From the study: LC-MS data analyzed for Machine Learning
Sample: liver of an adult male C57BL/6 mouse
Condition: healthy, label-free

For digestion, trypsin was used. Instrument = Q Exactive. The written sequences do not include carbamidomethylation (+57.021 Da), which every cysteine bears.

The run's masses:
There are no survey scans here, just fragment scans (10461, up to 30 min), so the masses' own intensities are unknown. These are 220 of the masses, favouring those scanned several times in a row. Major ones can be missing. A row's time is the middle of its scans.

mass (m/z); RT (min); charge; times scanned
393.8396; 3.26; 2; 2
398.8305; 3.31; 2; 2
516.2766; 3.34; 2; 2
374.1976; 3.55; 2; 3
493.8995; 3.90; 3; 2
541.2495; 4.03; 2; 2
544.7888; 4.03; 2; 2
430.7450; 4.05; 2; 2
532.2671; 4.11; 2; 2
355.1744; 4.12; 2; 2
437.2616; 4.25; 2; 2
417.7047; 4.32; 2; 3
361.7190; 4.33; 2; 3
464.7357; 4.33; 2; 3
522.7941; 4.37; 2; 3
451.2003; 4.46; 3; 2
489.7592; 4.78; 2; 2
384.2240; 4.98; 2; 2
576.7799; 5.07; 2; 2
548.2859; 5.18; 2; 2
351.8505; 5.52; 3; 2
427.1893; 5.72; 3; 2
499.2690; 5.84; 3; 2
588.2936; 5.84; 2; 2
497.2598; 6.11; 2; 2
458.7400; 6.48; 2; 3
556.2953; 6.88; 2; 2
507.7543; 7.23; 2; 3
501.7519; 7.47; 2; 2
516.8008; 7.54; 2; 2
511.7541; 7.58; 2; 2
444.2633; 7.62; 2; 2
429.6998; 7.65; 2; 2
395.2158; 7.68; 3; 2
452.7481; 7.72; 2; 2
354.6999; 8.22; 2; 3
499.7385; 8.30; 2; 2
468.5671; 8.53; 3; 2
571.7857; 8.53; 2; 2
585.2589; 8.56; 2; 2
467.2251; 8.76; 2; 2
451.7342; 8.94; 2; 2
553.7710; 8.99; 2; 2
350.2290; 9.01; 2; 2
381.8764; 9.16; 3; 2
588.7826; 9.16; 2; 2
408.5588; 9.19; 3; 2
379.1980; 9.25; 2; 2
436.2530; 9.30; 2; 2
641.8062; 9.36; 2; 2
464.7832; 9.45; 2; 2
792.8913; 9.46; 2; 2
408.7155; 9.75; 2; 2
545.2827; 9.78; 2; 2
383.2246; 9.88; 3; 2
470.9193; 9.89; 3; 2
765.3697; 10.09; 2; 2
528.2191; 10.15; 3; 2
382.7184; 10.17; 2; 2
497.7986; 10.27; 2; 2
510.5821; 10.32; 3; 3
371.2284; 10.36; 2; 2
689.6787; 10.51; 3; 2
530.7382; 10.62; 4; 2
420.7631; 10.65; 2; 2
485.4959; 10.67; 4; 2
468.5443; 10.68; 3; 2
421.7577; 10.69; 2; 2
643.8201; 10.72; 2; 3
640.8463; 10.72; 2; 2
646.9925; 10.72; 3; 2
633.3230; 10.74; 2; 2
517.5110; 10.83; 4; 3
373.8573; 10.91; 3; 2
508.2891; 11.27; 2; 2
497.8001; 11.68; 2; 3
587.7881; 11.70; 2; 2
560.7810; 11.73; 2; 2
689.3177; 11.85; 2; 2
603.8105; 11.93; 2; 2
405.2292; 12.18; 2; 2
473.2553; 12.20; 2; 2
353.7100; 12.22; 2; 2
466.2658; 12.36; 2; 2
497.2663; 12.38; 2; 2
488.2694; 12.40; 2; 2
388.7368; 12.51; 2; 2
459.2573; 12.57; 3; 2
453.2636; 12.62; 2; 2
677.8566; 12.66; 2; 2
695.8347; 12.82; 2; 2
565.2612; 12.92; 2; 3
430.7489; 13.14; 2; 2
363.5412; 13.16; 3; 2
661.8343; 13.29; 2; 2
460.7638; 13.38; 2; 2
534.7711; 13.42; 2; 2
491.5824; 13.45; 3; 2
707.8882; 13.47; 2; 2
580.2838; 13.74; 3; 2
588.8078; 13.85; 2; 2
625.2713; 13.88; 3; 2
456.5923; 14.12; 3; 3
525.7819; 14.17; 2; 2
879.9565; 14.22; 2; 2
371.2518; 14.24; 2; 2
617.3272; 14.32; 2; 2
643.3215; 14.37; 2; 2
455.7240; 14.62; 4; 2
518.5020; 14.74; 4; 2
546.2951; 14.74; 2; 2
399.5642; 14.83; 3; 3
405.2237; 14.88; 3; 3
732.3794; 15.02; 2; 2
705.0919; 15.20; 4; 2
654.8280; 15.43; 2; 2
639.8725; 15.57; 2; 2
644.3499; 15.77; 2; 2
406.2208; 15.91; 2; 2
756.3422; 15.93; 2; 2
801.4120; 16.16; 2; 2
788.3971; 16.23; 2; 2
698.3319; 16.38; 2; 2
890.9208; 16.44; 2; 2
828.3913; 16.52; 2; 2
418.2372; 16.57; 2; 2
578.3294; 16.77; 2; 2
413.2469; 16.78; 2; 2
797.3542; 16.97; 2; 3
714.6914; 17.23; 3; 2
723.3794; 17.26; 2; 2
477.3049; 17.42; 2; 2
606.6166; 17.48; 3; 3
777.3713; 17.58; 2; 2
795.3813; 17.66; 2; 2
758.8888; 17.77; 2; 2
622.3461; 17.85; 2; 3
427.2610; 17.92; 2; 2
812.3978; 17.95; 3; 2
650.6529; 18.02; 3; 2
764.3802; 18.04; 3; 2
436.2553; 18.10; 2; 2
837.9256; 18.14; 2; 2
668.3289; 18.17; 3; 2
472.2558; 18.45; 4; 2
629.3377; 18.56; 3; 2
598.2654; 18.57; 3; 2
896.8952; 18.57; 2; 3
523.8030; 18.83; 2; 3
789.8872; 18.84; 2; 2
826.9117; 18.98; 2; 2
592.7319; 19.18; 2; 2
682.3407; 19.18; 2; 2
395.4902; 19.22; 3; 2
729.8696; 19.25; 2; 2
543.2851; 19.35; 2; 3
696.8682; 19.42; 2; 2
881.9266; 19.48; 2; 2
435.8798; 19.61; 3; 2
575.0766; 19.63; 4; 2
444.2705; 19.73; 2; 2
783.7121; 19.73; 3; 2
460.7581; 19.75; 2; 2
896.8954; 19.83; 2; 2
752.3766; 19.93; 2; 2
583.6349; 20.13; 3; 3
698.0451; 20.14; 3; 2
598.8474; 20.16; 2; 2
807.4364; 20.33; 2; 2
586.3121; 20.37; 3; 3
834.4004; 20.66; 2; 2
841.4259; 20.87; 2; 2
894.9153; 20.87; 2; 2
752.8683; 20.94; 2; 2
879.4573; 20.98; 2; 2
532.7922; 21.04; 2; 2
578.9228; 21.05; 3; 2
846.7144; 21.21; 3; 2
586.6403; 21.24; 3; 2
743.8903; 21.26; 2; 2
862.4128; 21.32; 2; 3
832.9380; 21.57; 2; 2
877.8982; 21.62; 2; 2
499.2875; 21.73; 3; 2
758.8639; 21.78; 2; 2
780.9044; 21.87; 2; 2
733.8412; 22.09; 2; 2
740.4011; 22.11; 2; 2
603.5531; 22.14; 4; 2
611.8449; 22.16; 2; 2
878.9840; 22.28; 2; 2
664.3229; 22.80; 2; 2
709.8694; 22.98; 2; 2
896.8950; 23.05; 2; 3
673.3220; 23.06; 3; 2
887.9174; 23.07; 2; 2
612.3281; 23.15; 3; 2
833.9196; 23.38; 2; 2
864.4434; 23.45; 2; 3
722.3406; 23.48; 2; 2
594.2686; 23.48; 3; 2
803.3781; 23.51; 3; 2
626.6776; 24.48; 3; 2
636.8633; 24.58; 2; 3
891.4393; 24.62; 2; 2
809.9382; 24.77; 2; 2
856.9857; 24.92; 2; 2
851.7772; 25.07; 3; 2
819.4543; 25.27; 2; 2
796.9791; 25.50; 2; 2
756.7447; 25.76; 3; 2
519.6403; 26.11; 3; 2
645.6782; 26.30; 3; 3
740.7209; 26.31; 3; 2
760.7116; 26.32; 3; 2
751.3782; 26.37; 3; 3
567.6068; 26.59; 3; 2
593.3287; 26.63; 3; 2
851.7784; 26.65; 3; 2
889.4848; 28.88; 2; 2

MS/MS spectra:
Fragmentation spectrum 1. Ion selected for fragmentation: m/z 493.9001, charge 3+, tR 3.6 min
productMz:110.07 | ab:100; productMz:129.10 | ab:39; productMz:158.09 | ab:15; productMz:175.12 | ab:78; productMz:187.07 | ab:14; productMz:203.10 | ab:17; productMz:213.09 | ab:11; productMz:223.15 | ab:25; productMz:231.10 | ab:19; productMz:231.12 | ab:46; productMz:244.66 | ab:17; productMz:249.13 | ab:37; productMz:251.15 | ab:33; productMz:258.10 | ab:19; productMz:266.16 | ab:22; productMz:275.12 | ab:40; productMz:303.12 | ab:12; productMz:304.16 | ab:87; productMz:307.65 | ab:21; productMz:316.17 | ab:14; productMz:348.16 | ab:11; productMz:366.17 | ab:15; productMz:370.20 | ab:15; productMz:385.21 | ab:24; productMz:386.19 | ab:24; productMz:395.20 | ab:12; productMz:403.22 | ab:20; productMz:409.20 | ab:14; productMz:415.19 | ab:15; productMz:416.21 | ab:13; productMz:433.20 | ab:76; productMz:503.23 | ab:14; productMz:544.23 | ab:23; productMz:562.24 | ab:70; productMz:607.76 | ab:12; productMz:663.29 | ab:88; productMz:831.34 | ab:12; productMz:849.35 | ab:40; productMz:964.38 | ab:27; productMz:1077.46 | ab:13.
Sequence: KHHLDGETEEER
ID confidence: very strong
From: Glutathione S-transferase Mu 1 (Gstm1, P10649)
Ion assignments: immonium H at 110.07, y5 at 663.29, y2 at 304.16, y1 at 175.12, y3 at 433.20, y4 at 562.24, y7 at 849.35, internal HH at 275.12, b2-NH3 at 249.13, internal HL at 251.15, y8 at 964.38, internal HL-CO at 223.15, b3-H2O at 385.21, b3-NH3 at 386.19, y4-H2O at 544.23, b2 at 266.16, b5-NH3^2 at 307.65, b3 at 403.22, internal ET at 231.10, internal ET-CO at 203.10, y1-NH3 at 158.09, internal HLD at 366.17, y3-H2O at 415.19, b7^2 at 409.20, b5^2 at 316.17, internal HHLD at 503.23, internal GE at 187.07, y9 at 1077.46, y7-H2O at 831.34, y10^2 at 607.76, internal ET-H2O at 213.09

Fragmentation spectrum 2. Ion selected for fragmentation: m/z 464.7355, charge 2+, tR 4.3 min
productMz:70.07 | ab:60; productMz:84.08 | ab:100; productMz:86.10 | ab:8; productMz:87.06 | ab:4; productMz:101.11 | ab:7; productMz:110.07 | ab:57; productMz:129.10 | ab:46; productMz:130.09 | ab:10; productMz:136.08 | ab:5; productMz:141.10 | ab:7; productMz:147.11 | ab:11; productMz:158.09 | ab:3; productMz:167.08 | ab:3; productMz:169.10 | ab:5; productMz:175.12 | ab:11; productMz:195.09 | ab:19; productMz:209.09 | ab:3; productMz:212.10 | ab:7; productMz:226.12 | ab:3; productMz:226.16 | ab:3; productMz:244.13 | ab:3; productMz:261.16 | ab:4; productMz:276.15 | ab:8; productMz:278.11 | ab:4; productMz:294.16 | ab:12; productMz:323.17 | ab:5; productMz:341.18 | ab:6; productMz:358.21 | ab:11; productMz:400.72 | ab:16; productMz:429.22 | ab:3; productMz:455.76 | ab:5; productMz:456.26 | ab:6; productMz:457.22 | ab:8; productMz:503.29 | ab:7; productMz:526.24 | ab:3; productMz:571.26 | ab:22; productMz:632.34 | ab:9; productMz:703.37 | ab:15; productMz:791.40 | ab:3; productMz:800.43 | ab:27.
Sequence: HGVYNPNK
ID confidence: very strong
From: Malate dehydrogenase, mitochondrial (Mdh2, P08249)
Ion assignments: immonium K-NH3 at 84.08, immonium P at 70.07, immonium H at 110.07, y1-H2O at 129.10, b5 at 571.26, b2 at 195.09, b3 at 294.16, y3 at 358.21, y1 at 147.11, y1-NH3 at 130.09, b3-H2O at 276.15, b4 at 457.22, immonium K at 101.11, internal NP at 212.10, y3-NH3 at 341.18, immonium Y at 136.08, immonium N at 87.06, y2 at 261.16, internal YN at 278.11, y7 at 791.40, a4 at 429.22, y2-NH3 at 244.13
Probably mixed in: KPAETNLR [z=2] - y1 at 175.12, b2 at 226.16, y4 at 503.29, y5 at 632.34, y6 at 703.37, y7 at 800.43

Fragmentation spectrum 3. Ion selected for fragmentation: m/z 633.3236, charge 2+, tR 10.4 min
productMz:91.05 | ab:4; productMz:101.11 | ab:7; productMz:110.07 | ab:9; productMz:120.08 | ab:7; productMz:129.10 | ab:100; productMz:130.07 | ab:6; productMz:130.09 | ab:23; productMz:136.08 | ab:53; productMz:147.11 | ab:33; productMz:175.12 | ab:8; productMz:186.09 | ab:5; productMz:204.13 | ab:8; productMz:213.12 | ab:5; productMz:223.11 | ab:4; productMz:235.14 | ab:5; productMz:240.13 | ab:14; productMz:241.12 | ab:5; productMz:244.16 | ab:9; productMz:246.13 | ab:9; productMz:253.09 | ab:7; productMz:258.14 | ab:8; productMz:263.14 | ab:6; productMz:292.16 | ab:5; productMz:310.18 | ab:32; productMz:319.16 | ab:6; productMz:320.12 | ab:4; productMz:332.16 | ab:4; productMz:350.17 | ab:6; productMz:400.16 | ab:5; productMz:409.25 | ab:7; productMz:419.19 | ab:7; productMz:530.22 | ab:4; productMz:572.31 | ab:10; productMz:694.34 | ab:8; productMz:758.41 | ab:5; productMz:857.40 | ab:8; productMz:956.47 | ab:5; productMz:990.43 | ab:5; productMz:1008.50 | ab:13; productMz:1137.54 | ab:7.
Sequence: KESYSVYVYK
ID confidence: very strong
From: Histone H2B type 1-C/E/G (H2bc4, Q6ZWY9) (or a close relative)
Ion assignments: y1-H2O at 129.10, immonium Y at 136.08, y1 at 147.11, y2 at 310.18, y1-NH3 at 130.09, b2-H2O at 240.13, y8 at 1008.50, y4 at 572.31, b2 at 258.14, b6 at 694.34, b7 at 857.40, y9 at 1137.54, y3 at 409.25, a1 at 101.11, internal YSV at 350.17, internal VY at 263.14, b8 at 956.47, internal VY-CO at 235.14, b2-NH3 at 241.12, y2-H2O at 292.16, y6 at 758.41, internal YSV-H2O at 332.16

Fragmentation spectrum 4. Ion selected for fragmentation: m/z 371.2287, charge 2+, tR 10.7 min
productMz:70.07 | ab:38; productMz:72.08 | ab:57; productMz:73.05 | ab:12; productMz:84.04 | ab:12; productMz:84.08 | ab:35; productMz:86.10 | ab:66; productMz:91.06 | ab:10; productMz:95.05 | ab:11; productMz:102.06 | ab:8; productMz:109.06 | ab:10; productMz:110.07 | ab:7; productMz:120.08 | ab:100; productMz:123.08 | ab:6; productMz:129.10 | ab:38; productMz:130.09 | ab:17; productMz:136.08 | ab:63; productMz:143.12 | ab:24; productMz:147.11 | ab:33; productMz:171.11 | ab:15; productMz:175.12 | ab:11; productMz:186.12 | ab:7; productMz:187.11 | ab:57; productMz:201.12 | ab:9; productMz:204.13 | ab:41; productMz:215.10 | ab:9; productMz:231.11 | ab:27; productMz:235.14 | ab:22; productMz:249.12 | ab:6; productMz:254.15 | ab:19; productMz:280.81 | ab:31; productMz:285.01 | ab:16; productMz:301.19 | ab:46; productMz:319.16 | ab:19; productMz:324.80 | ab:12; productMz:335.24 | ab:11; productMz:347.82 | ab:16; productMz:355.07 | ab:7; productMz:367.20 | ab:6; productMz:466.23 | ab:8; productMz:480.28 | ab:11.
Sequence: DVLIPGK
ID confidence: strong
From: Endoplasmic reticulum resident protein 44 (Erp44, Q9D1Q6)
Ion assignments: immonium L/I at 86.10, a2 at 187.11, immonium V at 72.08, y3 at 301.19, y2 at 204.13, immonium P at 70.07, y1-H2O at 129.10, immonium K-NH3 at 84.08, y1 at 147.11, y1-NH3 at 130.09, b2 at 215.10, y2-H2O at 186.12

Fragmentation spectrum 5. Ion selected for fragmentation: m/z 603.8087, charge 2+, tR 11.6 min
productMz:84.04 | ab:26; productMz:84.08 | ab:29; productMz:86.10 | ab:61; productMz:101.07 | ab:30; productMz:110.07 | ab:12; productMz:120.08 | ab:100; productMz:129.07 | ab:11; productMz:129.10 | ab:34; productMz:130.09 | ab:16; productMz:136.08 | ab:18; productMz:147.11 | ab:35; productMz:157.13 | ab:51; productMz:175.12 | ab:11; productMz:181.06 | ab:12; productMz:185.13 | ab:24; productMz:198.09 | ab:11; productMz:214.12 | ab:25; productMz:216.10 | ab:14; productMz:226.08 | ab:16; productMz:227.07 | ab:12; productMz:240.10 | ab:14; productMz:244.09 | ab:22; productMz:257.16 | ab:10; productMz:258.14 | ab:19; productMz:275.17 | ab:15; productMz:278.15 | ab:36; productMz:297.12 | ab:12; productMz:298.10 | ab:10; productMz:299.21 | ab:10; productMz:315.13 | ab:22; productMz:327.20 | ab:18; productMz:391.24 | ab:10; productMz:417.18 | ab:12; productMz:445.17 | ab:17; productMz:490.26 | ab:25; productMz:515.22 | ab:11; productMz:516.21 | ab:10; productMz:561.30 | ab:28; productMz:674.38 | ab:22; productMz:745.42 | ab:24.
Sequence: QDAFALASQQK
ID confidence: very strong
From: 3-ketoacyl-CoA thiolase B, peroxisomal (Acaa1b, Q8VCH0)
Ion assignments: immonium F at 120.08, immonium L/I at 86.10, internal AL-CO at 157.13, y1 at 147.11, y1-H2O at 129.10, a1 at 101.07, immonium K-NH3 at 84.08, y5 at 561.30, immonium Q-NH3 at 84.04, y4 at 490.26, internal AL at 185.13, y7 at 745.42, b2 at 244.09, b3 at 315.13, y6 at 674.38, y2-NH3 at 258.14, b4-NH3 at 445.17, b2-H2O at 226.08, y1-NH3 at 130.09, y2 at 275.17, a2 at 216.10, b3-H2O at 297.12, b2-NH3 at 227.07, b5-H2O at 515.22, b3-NH3 at 298.10, b5-NH3 at 516.21, y2-H2O at 257.16

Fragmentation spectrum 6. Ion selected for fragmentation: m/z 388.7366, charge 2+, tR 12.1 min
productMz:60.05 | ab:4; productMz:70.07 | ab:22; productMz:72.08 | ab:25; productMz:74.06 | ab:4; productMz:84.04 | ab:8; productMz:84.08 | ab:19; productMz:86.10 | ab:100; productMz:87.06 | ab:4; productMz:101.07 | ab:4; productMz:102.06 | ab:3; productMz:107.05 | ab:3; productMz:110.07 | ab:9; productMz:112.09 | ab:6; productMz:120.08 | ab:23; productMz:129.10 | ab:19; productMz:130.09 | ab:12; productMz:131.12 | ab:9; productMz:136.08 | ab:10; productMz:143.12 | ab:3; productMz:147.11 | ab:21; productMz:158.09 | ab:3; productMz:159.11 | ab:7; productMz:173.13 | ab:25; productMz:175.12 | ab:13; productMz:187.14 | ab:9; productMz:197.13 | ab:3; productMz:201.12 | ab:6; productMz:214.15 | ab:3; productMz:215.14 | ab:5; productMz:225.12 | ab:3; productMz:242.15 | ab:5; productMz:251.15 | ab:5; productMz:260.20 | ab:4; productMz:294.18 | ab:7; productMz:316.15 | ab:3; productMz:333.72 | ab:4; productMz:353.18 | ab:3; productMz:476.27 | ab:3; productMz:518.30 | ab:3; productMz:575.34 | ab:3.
Sequence: LGAQFLK
ID confidence: weak
Could also be: AVAQFIK [very weak]
From: Putative aspartate aminotransferase, cytoplasmic 2 (Got1l1, Q7TSV6) (or a close relative), if the peptide is right
Ion assignments (first sequence): immonium L/I at 86.10, immonium F at 120.08, y1 at 147.11, immonium K-NH3 at 84.08, y1-H2O at 129.10, y1-NH3 at 130.09, immonium Q-NH3 at 84.04, b3 at 242.15, immonium Q at 101.07, y2 at 260.20, a2 at 143.12, b4-NH3 at 353.18, y4-NH3 at 518.30, a3 at 214.15

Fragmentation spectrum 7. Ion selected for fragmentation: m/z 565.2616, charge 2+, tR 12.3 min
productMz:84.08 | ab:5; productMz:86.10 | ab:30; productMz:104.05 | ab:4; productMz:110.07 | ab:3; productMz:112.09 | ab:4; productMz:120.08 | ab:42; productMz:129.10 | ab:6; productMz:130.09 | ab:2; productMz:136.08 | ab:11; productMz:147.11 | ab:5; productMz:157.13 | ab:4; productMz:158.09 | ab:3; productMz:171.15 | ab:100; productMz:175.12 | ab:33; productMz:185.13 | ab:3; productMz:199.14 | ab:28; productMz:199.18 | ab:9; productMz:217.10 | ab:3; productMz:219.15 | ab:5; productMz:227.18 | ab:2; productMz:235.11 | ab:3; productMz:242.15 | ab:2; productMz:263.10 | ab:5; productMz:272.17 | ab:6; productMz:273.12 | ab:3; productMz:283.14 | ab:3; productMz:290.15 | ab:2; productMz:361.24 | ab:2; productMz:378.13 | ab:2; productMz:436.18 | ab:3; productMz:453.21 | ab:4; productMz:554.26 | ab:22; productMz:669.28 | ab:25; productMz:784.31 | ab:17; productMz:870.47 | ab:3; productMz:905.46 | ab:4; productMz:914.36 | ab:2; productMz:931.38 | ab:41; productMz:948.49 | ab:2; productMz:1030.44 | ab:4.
Sequence: VVFDDTYDR
ID confidence: very strong
From: Carbonic anhydrase 3 (Ca3, P16015)
Ion assignments: a2 at 171.15, immonium F at 120.08, y7 at 931.38, y1 at 175.12, b2 at 199.14, y5 at 669.28, y4 at 554.26, y6 at 784.31, immonium Y at 136.08, internal FD at 263.10, y3 at 453.21, immonium R-NH3 at 112.09, y8 at 1030.44, internal FD-CO at 235.11, y3-NH3 at 436.18, y2-NH3 at 273.12, y1-NH3 at 158.09, internal FDD at 378.13, y2 at 290.15, y7-NH3 at 914.36

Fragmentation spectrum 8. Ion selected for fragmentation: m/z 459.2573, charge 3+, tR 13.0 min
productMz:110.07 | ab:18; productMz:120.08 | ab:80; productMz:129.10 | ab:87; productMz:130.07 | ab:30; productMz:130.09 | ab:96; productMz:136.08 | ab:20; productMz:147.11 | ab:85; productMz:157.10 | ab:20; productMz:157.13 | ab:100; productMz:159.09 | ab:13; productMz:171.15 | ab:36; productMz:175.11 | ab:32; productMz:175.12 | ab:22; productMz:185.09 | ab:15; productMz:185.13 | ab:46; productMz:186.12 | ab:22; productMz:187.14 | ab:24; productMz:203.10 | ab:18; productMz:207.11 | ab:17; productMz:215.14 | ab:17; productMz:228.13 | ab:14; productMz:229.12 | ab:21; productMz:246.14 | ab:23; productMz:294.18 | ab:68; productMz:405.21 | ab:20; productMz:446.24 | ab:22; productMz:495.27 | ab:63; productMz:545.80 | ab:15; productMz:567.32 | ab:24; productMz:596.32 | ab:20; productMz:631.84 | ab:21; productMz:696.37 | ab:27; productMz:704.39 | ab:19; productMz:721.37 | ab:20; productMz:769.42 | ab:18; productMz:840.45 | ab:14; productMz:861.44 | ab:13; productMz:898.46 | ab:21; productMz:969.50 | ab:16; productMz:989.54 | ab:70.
Sequence: LATTPVRVDEFK
ID confidence: very strong
From: Dimethylglycine dehydrogenase, mitochondrial (Dmgdh, Q9DBT9)
Ion assignments: a2 at 157.13, y1-NH3 at 130.09, y1-H2O at 129.10, y1 at 147.11, immonium F at 120.08, y8 at 989.54, y2 at 294.18, y8^2 at 495.27, b2 at 185.13, internal TT-CO at 175.11, internal PVRVDE at 696.37, internal PVRVD at 567.32, y11^2 at 631.84, y3-H2O at 405.21, y10^2 at 596.32, internal TT at 203.10, internal TT-H2O at 185.09, y9^2 at 545.80

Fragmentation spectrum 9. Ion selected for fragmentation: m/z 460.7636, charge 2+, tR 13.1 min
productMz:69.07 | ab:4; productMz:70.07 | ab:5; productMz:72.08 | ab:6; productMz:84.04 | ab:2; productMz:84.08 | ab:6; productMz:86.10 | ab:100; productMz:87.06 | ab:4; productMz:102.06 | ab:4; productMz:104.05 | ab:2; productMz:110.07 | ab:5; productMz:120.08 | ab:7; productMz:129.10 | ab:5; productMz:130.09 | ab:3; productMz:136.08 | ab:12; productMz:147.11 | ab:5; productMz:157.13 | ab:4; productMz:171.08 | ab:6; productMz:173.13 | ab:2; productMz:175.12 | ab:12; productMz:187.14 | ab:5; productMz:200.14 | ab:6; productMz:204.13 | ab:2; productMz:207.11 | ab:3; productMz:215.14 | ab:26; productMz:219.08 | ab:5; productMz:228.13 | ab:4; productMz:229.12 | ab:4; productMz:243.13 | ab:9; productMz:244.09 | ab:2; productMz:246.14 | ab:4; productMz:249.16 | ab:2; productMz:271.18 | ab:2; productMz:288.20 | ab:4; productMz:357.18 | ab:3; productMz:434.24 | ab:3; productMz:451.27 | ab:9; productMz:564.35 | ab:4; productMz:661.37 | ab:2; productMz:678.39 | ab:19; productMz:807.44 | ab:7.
Sequence: IENIYLR
ID confidence: very strong
From: Long-chain-fatty-acid--CoA ligase 1 (Acsl1, P41216) (or a close relative)
Ion assignments: immonium L/I at 86.10, a2 at 215.14, y5 at 678.39, y1 at 175.12, immonium Y at 136.08, b2 at 243.13, y3 at 451.27, y6 at 807.44, internal NI-CO at 200.14, y4 at 564.35, immonium E at 102.06, immonium N at 87.06, internal NI at 228.13, y2 at 288.20, b3 at 357.18, y3-NH3 at 434.24, internal EN at 244.09, y5-NH3 at 661.37, y2-NH3 at 271.18, immonium E-H2O at 84.04

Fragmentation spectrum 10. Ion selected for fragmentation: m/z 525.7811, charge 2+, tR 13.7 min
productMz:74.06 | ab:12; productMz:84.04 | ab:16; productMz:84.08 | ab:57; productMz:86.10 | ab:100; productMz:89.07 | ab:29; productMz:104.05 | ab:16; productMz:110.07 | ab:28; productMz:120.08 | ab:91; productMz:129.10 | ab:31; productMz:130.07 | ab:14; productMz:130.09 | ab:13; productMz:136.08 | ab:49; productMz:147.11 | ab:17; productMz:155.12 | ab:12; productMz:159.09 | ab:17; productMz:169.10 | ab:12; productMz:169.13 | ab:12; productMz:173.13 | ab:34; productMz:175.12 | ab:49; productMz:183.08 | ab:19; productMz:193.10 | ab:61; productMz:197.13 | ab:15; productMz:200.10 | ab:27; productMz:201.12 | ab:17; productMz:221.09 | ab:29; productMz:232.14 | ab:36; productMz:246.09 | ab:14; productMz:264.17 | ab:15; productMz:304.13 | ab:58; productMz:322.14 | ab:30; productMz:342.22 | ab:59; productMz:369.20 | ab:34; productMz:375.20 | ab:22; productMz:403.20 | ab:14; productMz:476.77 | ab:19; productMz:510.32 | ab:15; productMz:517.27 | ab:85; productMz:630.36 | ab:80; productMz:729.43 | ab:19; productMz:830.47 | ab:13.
Sequence: GYTVLGVEGR
ID confidence: very strong
From: Fatty acid synthase (Fasn, P19096)
Ion assignments: immonium L/I at 86.10, y5 at 517.27, y6 at 630.36, a2 at 193.10, b3-H2O at 304.13, y1 at 175.12, immonium Y at 136.08, y2 at 232.14, internal TV-CO at 173.13, b3 at 322.14, b2 at 221.09, y7 at 729.43, internal TV at 201.12, immonium E-H2O at 84.04, b4-H2O at 403.20, y8 at 830.47, immonium T at 74.06

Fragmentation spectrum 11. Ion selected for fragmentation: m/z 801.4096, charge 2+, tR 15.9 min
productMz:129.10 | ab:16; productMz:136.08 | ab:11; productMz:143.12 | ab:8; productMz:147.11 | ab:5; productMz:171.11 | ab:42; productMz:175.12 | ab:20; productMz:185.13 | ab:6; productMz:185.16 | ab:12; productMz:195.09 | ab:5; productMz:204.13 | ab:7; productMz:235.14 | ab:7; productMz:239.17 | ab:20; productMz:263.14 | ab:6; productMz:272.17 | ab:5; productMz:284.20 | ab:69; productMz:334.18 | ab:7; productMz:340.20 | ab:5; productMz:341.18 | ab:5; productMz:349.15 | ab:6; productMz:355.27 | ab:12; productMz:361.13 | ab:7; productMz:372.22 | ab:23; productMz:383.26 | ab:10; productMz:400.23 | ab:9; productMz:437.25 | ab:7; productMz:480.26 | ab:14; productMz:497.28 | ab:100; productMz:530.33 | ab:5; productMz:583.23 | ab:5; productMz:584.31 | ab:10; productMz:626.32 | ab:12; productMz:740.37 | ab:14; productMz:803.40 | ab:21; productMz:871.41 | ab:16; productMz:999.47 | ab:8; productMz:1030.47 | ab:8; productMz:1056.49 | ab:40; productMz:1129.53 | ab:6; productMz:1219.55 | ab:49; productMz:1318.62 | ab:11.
Sequence: VALVYGQMNEPPGAR
ID confidence: very strong
From: ATP synthase F(1) complex catalytic subunit beta, mitochondrial (Atp5f1b, P56480)
Ion assignments: y5 at 497.28, b3 at 284.20, y11 at 1219.55, b2 at 171.11, y10 at 1056.49, y1 at 175.12, y8 at 871.41, y7 at 740.37, y5-NH3 at 480.26, y6 at 626.32, a4 at 355.27, y12 at 1318.62, immonium Y at 136.08, b4 at 383.26, y4 at 400.23, a2 at 143.12, y9 at 999.47, internal VY-CO at 235.14, internal YGQ at 349.15, internal VY at 263.14, internal AL at 185.13

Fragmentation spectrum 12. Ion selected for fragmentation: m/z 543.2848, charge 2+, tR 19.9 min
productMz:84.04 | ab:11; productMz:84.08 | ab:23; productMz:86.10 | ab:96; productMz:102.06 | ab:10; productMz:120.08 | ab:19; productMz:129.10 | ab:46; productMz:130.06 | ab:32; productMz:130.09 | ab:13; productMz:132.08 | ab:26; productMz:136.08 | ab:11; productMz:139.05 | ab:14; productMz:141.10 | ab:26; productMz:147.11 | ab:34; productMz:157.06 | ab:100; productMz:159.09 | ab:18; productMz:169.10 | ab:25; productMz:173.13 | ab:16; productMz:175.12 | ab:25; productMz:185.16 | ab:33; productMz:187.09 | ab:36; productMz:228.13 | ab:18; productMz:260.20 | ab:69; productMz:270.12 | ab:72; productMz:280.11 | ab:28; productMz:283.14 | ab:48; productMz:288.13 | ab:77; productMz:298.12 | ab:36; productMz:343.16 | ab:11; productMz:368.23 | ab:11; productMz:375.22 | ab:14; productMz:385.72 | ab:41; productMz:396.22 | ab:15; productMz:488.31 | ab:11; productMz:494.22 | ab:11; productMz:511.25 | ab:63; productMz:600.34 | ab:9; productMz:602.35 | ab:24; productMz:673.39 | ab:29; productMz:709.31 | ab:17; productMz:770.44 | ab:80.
Sequence: EWPANLDLK
ID confidence: very strong
From: Carbamoyl-phosphate synthase [ammonia], mitochondrial (Cps1, Q8C196)
Ion assignments: immonium L/I at 86.10, y7 at 770.44, a2 at 288.13, y2 at 260.20, internal PANLD at 511.25, internal PAN at 283.14, y1-H2O at 129.10, y7^2 at 385.72, b2-H2O at 298.12, y1 at 147.11, y6 at 673.39, internal PA-CO at 141.10, internal PA at 169.10, y5 at 602.35, immonium K-NH3 at 84.08, internal NL at 228.13, immonium W at 159.09, internal PANL at 396.22, y3 at 375.22, y1-NH3 at 130.09, immonium E-H2O at 84.04, y4 at 488.31, internal NLD at 343.16, a1 at 102.06

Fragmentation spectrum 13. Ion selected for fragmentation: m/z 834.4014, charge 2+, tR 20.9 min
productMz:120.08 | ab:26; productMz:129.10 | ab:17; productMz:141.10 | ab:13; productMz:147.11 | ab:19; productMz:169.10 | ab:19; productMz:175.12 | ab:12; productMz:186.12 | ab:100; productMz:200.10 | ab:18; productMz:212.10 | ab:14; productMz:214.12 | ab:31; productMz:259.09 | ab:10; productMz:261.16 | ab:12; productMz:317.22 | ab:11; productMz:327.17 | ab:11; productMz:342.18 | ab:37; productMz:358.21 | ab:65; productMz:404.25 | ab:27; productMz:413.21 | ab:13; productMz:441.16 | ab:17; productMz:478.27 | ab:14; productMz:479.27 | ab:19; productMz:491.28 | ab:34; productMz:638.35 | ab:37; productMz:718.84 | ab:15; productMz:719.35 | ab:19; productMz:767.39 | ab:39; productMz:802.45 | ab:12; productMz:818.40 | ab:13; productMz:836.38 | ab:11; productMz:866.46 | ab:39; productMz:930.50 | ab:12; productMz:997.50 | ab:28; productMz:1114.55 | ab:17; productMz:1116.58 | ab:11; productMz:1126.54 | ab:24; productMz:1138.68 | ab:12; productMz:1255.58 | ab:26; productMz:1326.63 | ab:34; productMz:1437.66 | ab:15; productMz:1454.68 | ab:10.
Sequence: NVQAEEMVEFSSGLK
ID confidence: very strong
From: ATP synthase F(1) complex subunit alpha, mitochondrial (Atp5f1a, Q03265)
Ion assignments: a2 at 186.12, y7 at 767.39, y8 at 866.46, b3 at 342.18, y6 at 638.35, y12 at 1326.63, y5 at 491.28, b2 at 214.12, y9 at 997.50, y4 at 404.25, immonium F at 120.08, y11 at 1255.58, y10 at 1126.54, y13-H2O^2 13C at 719.35, y1 at 147.11, internal QA at 200.10, y1-H2O at 129.10, y13-H2O^2 at 718.84, y13-NH3 at 1437.66, b4 at 413.21, y3 at 317.22, internal EE at 259.09, y13 at 1454.68

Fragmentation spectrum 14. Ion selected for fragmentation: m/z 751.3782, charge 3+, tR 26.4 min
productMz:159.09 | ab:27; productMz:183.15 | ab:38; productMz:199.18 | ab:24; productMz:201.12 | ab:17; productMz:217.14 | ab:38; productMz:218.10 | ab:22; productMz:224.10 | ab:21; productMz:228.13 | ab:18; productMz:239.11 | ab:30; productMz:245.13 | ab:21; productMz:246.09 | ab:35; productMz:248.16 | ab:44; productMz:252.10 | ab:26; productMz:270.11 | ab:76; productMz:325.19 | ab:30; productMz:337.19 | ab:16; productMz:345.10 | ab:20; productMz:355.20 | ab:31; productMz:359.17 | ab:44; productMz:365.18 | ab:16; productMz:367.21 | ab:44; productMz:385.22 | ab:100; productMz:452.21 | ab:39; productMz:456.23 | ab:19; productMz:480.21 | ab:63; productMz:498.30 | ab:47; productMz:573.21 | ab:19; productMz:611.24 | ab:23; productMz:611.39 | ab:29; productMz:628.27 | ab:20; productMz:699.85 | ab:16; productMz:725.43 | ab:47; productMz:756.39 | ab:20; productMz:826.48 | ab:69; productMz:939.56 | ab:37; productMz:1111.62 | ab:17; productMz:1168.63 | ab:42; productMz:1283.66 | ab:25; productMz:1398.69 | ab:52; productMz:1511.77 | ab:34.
Sequence: DGPLNMILDDGGDLTNLIHTK
ID confidence: very strong
From: Adenosylhomocysteinase (Ahcy, P50247)
Ion assignments: y3 at 385.22, b3 at 270.11, y7 at 826.48, b5-NH3 at 480.21, y13 at 1398.69, y4 at 498.30, y6 at 725.43, y3-H2O at 367.21, y2 at 248.16, internal LNM at 359.17, y11 at 1168.63, internal MI-CO at 217.14, y8 at 939.56, internal NM at 246.09, y14 at 1511.77, internal PLN at 325.19, internal HT at 239.11, y5 at 611.39, b3-H2O at 252.10, y12 at 1283.66, b6-NH3 at 611.24, internal NM-CO at 218.10, internal MI at 245.13, internal DDGG at 345.10, b6 at 628.27, y14^2 at 756.39, internal PLNM at 456.23, internal LN at 228.13, y10 at 1111.62, y13^2 at 699.85, b4-H2O at 365.18

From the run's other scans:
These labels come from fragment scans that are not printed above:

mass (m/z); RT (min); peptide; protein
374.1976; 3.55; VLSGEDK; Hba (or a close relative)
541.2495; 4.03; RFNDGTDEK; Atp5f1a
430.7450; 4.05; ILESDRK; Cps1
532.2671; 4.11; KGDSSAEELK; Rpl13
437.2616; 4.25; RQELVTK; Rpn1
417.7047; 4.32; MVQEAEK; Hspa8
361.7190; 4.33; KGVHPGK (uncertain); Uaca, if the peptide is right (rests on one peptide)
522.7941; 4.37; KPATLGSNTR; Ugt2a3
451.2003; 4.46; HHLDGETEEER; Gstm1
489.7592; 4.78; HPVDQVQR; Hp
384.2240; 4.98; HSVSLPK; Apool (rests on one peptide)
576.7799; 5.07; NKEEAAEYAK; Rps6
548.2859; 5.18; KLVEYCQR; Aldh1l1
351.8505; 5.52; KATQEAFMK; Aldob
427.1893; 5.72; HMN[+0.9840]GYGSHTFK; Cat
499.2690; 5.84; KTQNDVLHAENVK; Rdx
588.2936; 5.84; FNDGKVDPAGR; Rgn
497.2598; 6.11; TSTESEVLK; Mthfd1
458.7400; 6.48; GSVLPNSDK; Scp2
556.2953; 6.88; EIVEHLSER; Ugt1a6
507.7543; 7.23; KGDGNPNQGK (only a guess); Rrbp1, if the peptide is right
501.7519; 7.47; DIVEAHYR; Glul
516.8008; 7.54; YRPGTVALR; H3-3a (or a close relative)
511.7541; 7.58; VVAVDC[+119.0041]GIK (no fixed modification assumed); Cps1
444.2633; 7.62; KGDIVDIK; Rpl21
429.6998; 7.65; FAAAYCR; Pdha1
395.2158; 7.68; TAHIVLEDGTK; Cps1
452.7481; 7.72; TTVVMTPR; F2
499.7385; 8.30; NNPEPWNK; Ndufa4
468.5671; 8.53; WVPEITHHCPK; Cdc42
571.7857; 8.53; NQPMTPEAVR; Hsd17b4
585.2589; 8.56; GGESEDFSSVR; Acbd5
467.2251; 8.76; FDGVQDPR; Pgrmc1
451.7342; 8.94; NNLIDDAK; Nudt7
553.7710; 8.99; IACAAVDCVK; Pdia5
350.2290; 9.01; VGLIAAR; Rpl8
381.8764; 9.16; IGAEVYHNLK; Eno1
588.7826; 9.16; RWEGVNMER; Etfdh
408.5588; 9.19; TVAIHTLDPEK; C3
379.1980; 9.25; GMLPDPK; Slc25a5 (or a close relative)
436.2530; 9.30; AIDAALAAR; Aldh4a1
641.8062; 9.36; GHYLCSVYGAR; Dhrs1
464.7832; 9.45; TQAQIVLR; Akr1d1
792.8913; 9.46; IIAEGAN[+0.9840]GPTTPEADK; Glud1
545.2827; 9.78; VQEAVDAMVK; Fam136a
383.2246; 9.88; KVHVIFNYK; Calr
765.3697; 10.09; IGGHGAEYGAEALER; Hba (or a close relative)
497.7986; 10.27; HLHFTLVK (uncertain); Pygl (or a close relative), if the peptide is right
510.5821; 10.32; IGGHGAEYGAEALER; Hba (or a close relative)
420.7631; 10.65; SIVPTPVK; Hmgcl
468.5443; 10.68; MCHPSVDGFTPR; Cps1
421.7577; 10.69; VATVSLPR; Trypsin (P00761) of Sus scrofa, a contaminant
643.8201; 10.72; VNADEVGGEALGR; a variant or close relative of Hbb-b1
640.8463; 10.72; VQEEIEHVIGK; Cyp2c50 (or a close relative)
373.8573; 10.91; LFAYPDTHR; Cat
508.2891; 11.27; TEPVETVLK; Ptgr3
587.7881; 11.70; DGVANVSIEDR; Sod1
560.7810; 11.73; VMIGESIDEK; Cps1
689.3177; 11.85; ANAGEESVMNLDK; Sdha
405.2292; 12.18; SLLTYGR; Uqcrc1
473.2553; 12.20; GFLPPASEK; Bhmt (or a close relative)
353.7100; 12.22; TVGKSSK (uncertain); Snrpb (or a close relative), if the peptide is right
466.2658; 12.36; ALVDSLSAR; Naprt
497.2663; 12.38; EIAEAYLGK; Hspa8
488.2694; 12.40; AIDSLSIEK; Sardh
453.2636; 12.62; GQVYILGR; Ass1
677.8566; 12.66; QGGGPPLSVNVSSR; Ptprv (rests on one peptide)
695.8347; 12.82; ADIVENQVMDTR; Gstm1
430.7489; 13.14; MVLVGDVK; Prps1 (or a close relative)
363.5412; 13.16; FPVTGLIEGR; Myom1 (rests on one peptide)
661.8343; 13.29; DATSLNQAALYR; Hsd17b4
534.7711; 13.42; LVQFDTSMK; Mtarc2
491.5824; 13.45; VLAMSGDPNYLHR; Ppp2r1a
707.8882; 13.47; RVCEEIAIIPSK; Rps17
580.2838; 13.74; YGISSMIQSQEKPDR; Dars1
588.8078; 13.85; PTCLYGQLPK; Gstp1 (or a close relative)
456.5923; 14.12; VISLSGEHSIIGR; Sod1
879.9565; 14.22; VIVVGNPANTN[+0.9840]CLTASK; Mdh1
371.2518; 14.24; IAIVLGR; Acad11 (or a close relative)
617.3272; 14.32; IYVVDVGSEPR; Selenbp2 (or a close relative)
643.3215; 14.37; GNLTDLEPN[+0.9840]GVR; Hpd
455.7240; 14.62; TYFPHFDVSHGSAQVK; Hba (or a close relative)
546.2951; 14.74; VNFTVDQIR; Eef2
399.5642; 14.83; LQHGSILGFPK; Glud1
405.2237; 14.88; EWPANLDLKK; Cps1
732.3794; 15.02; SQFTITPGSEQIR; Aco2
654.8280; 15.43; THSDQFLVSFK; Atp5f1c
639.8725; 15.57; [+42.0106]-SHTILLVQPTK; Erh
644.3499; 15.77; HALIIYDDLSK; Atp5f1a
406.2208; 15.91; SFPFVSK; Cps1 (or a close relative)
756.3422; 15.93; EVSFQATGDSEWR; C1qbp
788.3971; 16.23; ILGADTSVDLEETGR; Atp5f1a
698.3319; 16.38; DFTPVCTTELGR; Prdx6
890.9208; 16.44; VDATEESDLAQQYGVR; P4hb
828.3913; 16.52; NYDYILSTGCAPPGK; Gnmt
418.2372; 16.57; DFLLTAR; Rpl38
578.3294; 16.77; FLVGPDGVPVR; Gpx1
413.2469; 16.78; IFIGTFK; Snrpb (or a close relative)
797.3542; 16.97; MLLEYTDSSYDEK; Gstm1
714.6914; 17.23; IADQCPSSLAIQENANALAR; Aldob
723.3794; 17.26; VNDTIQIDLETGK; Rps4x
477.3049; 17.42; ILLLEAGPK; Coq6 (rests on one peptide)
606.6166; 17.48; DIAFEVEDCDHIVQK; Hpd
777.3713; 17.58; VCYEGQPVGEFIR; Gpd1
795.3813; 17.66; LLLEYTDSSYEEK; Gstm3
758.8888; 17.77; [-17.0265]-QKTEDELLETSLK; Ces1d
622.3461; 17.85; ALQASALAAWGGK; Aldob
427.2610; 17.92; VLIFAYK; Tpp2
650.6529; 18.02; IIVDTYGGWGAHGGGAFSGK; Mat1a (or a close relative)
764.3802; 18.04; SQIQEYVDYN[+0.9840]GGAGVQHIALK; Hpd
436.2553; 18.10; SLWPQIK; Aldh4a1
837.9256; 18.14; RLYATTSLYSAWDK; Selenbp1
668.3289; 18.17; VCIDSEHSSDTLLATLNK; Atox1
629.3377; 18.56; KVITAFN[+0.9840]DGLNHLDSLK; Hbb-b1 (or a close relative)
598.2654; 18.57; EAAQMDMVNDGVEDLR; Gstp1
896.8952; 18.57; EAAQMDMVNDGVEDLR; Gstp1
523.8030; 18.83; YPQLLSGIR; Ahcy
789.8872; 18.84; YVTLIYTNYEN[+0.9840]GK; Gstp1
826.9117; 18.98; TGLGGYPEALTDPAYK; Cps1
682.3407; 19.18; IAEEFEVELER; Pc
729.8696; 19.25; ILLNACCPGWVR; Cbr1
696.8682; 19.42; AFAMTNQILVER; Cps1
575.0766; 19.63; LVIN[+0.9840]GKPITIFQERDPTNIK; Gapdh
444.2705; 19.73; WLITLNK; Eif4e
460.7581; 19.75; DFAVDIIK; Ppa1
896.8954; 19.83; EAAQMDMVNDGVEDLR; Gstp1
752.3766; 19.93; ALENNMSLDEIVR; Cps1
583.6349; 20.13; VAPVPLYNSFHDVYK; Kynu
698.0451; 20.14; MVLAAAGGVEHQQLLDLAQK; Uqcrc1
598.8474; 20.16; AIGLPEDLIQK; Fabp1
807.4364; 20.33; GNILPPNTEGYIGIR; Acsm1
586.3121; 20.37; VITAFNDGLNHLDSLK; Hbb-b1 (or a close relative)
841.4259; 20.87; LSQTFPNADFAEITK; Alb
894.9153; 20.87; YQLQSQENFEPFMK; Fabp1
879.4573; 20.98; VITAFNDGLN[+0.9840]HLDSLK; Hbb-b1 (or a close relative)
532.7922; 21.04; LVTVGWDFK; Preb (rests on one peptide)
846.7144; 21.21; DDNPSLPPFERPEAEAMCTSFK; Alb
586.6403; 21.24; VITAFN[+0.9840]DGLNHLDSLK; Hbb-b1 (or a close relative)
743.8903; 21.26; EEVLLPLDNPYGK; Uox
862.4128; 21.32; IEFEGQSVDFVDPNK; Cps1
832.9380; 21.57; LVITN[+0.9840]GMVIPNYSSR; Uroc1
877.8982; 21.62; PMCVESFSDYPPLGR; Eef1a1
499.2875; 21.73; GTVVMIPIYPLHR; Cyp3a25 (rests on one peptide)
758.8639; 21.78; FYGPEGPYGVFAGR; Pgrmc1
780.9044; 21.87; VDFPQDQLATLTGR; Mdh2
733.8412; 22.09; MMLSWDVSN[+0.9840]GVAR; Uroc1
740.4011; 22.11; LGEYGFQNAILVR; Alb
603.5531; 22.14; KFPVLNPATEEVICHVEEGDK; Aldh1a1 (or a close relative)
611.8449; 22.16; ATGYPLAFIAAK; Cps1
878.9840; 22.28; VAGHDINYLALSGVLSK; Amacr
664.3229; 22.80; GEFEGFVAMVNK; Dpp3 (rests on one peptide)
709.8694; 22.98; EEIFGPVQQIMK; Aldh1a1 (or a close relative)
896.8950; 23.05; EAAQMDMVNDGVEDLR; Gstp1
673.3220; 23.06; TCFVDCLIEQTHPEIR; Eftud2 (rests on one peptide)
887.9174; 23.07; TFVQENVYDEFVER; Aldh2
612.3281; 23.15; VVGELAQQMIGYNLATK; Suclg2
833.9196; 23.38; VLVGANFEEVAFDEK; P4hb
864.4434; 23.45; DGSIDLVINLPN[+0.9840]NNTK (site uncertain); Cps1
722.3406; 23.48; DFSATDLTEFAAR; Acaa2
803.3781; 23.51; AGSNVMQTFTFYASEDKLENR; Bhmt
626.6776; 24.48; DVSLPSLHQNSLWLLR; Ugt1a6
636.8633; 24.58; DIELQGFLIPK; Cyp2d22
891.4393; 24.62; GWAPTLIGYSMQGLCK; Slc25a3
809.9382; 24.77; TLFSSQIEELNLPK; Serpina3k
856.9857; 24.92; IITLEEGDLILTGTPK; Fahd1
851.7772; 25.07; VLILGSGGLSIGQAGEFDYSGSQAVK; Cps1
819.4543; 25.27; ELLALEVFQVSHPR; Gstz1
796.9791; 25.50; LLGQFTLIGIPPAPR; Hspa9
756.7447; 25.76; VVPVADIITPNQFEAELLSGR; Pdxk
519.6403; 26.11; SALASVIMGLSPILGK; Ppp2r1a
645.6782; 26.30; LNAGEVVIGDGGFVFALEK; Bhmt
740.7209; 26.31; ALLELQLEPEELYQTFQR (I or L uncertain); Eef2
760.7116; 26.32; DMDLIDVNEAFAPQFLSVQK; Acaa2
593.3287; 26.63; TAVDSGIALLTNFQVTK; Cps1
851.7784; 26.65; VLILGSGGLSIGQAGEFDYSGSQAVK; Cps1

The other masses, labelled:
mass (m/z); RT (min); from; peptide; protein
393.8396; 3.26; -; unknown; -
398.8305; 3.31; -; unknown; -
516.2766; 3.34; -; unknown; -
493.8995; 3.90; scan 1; KHHLDGETEEER; Gstm1
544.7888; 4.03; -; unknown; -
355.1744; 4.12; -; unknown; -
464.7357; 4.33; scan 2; HGVYNPNK; Mdh2
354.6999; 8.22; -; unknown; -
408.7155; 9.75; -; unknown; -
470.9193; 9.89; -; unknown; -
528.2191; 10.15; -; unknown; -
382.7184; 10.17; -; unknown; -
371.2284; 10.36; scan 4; DVLIPGK; Erp44
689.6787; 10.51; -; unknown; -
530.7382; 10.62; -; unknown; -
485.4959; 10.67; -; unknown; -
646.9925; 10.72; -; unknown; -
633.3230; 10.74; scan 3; KESYSVYVYK; H2bc4 (or a close relative)
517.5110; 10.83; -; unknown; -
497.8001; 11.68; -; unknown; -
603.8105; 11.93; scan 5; QDAFALASQQK; Acaa1b
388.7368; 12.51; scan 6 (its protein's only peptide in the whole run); LGAQFLK (only a guess); Got1l1 (or a close relative), if the peptide is right (rests on one peptide)
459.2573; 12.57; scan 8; LATTPVRVDEFK; Dmgdh
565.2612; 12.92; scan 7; VVFDDTYDR; Ca3
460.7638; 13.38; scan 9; IENIYLR; Acsl1 (or a close relative)
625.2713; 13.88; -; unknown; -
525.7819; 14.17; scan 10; GYTVLGVEGR; Fasn
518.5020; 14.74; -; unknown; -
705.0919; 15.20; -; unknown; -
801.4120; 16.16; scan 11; VALVYGQMNEPPGAR; Atp5f1b
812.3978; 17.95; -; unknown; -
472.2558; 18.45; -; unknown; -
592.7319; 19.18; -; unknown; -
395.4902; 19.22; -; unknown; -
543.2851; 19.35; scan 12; EWPANLDLK; Cps1
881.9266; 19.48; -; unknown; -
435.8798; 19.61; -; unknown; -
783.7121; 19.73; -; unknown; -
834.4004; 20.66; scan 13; NVQAEEMVEFSSGLK; Atp5f1a
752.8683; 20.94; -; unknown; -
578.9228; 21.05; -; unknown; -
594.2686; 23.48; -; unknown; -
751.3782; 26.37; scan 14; DGPLNMILDDGGDLTNLIHTK; Ahcy
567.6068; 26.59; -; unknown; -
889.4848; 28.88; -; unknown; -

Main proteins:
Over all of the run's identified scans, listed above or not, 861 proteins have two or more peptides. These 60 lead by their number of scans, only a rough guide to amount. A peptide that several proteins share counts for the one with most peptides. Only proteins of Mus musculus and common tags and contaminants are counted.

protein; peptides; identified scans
Carbamoyl-phosphate synthase [ammonia], mitochondrial (Cps1, Q8C196); 80; 152
Albumin (Alb, P07724); 34; 59
Cytosolic 10-formyltetrahydrofolate dehydrogenase (Aldh1l1, Q8R0Y6); 46; 55
Hemoglobin subunit beta-1 (Hbb-b1, P02088); 23; 55
Fatty acid synthase (Fasn, P19096); 49; 50
Selenium-binding protein 2 (Selenbp2, Q63836); 32; 48
Catalase (Cat, P24270); 32; 45
ATP synthase F(1) complex subunit alpha, mitochondrial (Atp5f1a, Q03265); 31; 44
Elongation factor 1-alpha 1 (Eef1a1, P10126); 22; 41
Glutamate dehydrogenase 1, mitochondrial (Glud1, P26443); 24; 40
Hemoglobin subunit alpha (Hba, P01942); 15; 38
Pyruvate carboxylase, mitochondrial (Pc, Q05920); 31; 37
Long-chain-fatty-acid--CoA ligase 1 (Acsl1, P41216); 27; 37
Betaine--homocysteine S-methyltransferase 1 (Bhmt, O35490); 22; 37
Sarcosine dehydrogenase, mitochondrial (Sardh, Q99LB7); 26; 36
Endoplasmic reticulum chaperone BiP (Hspa5, P20029); 30; 35
Adenosylhomocysteinase (Ahcy, P50247); 26; 35
Fructose-bisphosphate aldolase B (Aldob, Q91Y97); 24; 35
Aldehyde dehydrogenase 1A1 (Aldh1a1, P24549); 21; 34
Argininosuccinate synthase (Ass1, P16460); 21; 33
Protein disulfide-isomerase (P4hb, P09103); 23; 31
Heat shock cognate 71 kDa protein (Hspa8, P63017); 22; 31
Peroxisomal acyl-coenzyme A oxidase 1 (Acox1, Q9R0H0); 20; 31
Glutathione S-transferase P 1 (Gstp1, P19157); 12; 30
Glycogen phosphorylase, liver form (Pygl, Q9ET01); 26; 29
60 kDa heat shock protein, mitochondrial (Hspd1, P63038); 25; 29
Glyceraldehyde-3-phosphate dehydrogenase (Gapdh, P16858); 18; 29
Carbonic anhydrase 3 (Ca3, P16015); 14; 28
Sterol carrier protein 2 (Scp2, P32020); 23; 27
3-ketoacyl-CoA thiolase, mitochondrial (Acaa2, Q8BWT1); 19; 27
Peroxisomal bifunctional enzyme (Ehhadh, Q9DBM2); 22; 26
4-hydroxyphenylpyruvate dioxygenase (Hpd, P49429); 19; 26
ATP synthase F(1) complex catalytic subunit beta, mitochondrial (Atp5f1b, P56480); 18; 26
Dimethylglycine dehydrogenase, mitochondrial (Dmgdh, Q9DBT9); 23; 25
Urocanate hydratase (Uroc1, Q8VC12); 22; 25
Serotransferrin (Tf, Q921I1); 22; 25
Glutathione S-transferase Mu 1 (Gstm1, P10649); 14; 25
Elongation factor 2 (Eef2, P58252); 23; 24
Trifunctional enzyme subunit alpha, mitochondrial (Hadha, Q8BMS1); 19; 24
Arginase-1 (Arg1, Q61176); 19; 24
Alcohol dehydrogenase 1 (Adh1, P00329); 17; 24
Sorbitol dehydrogenase (Sord, Q64442); 15; 24
Heat shock protein HSP 90-alpha (Hsp90aa1, P07901); 19; 23
Stress-70 protein, mitochondrial (Hspa9, P38647); 19; 23
Cytochrome P450 2F2 (Cyp2f2, P33267); 16; 23
Aconitate hydratase, mitochondrial (Aco2, Q99KI0); 20; 22
Clathrin heavy chain 1 (Cltc, Q68FD5); 20; 22
Isocitrate dehydrogenase [NADP] cytoplasmic (Idh1, O88844); 20; 22
Succinate dehydrogenase [ubiquinone] flavoprotein subunit, mitochondrial (Sdha, Q8K2B3); 18; 22
Cytochrome P450 2C29 (Cyp2c29, Q64458); 18; 22
Fructose-1,6-bisphosphatase 1 (Fbp1, Q9QXD6); 18; 22
Ornithine transcarbamylase, mitochondrial (Otc, P11725); 15; 22
Regucalcin (Rgn, Q64374); 13; 22
Carboxylesterase 1F (Ces1f, Q91WU0); 20; 21
Bifunctional epoxide hydrolase 2 (Ephx2, P34914); 19; 21
Complement C3 (C3, P01027); 19; 21
Peroxisomal multifunctional enzyme type 2 (Hsd17b4, P51660); 19; 21
Protein disulfide-isomerase A3 (Pdia3, P27773); 18; 21
Flavin-containing monooxygenase 5 (Fmo5, P97872); 18; 21
Phenylalanine-4-hydroxylase (Pah, P16331); 18; 21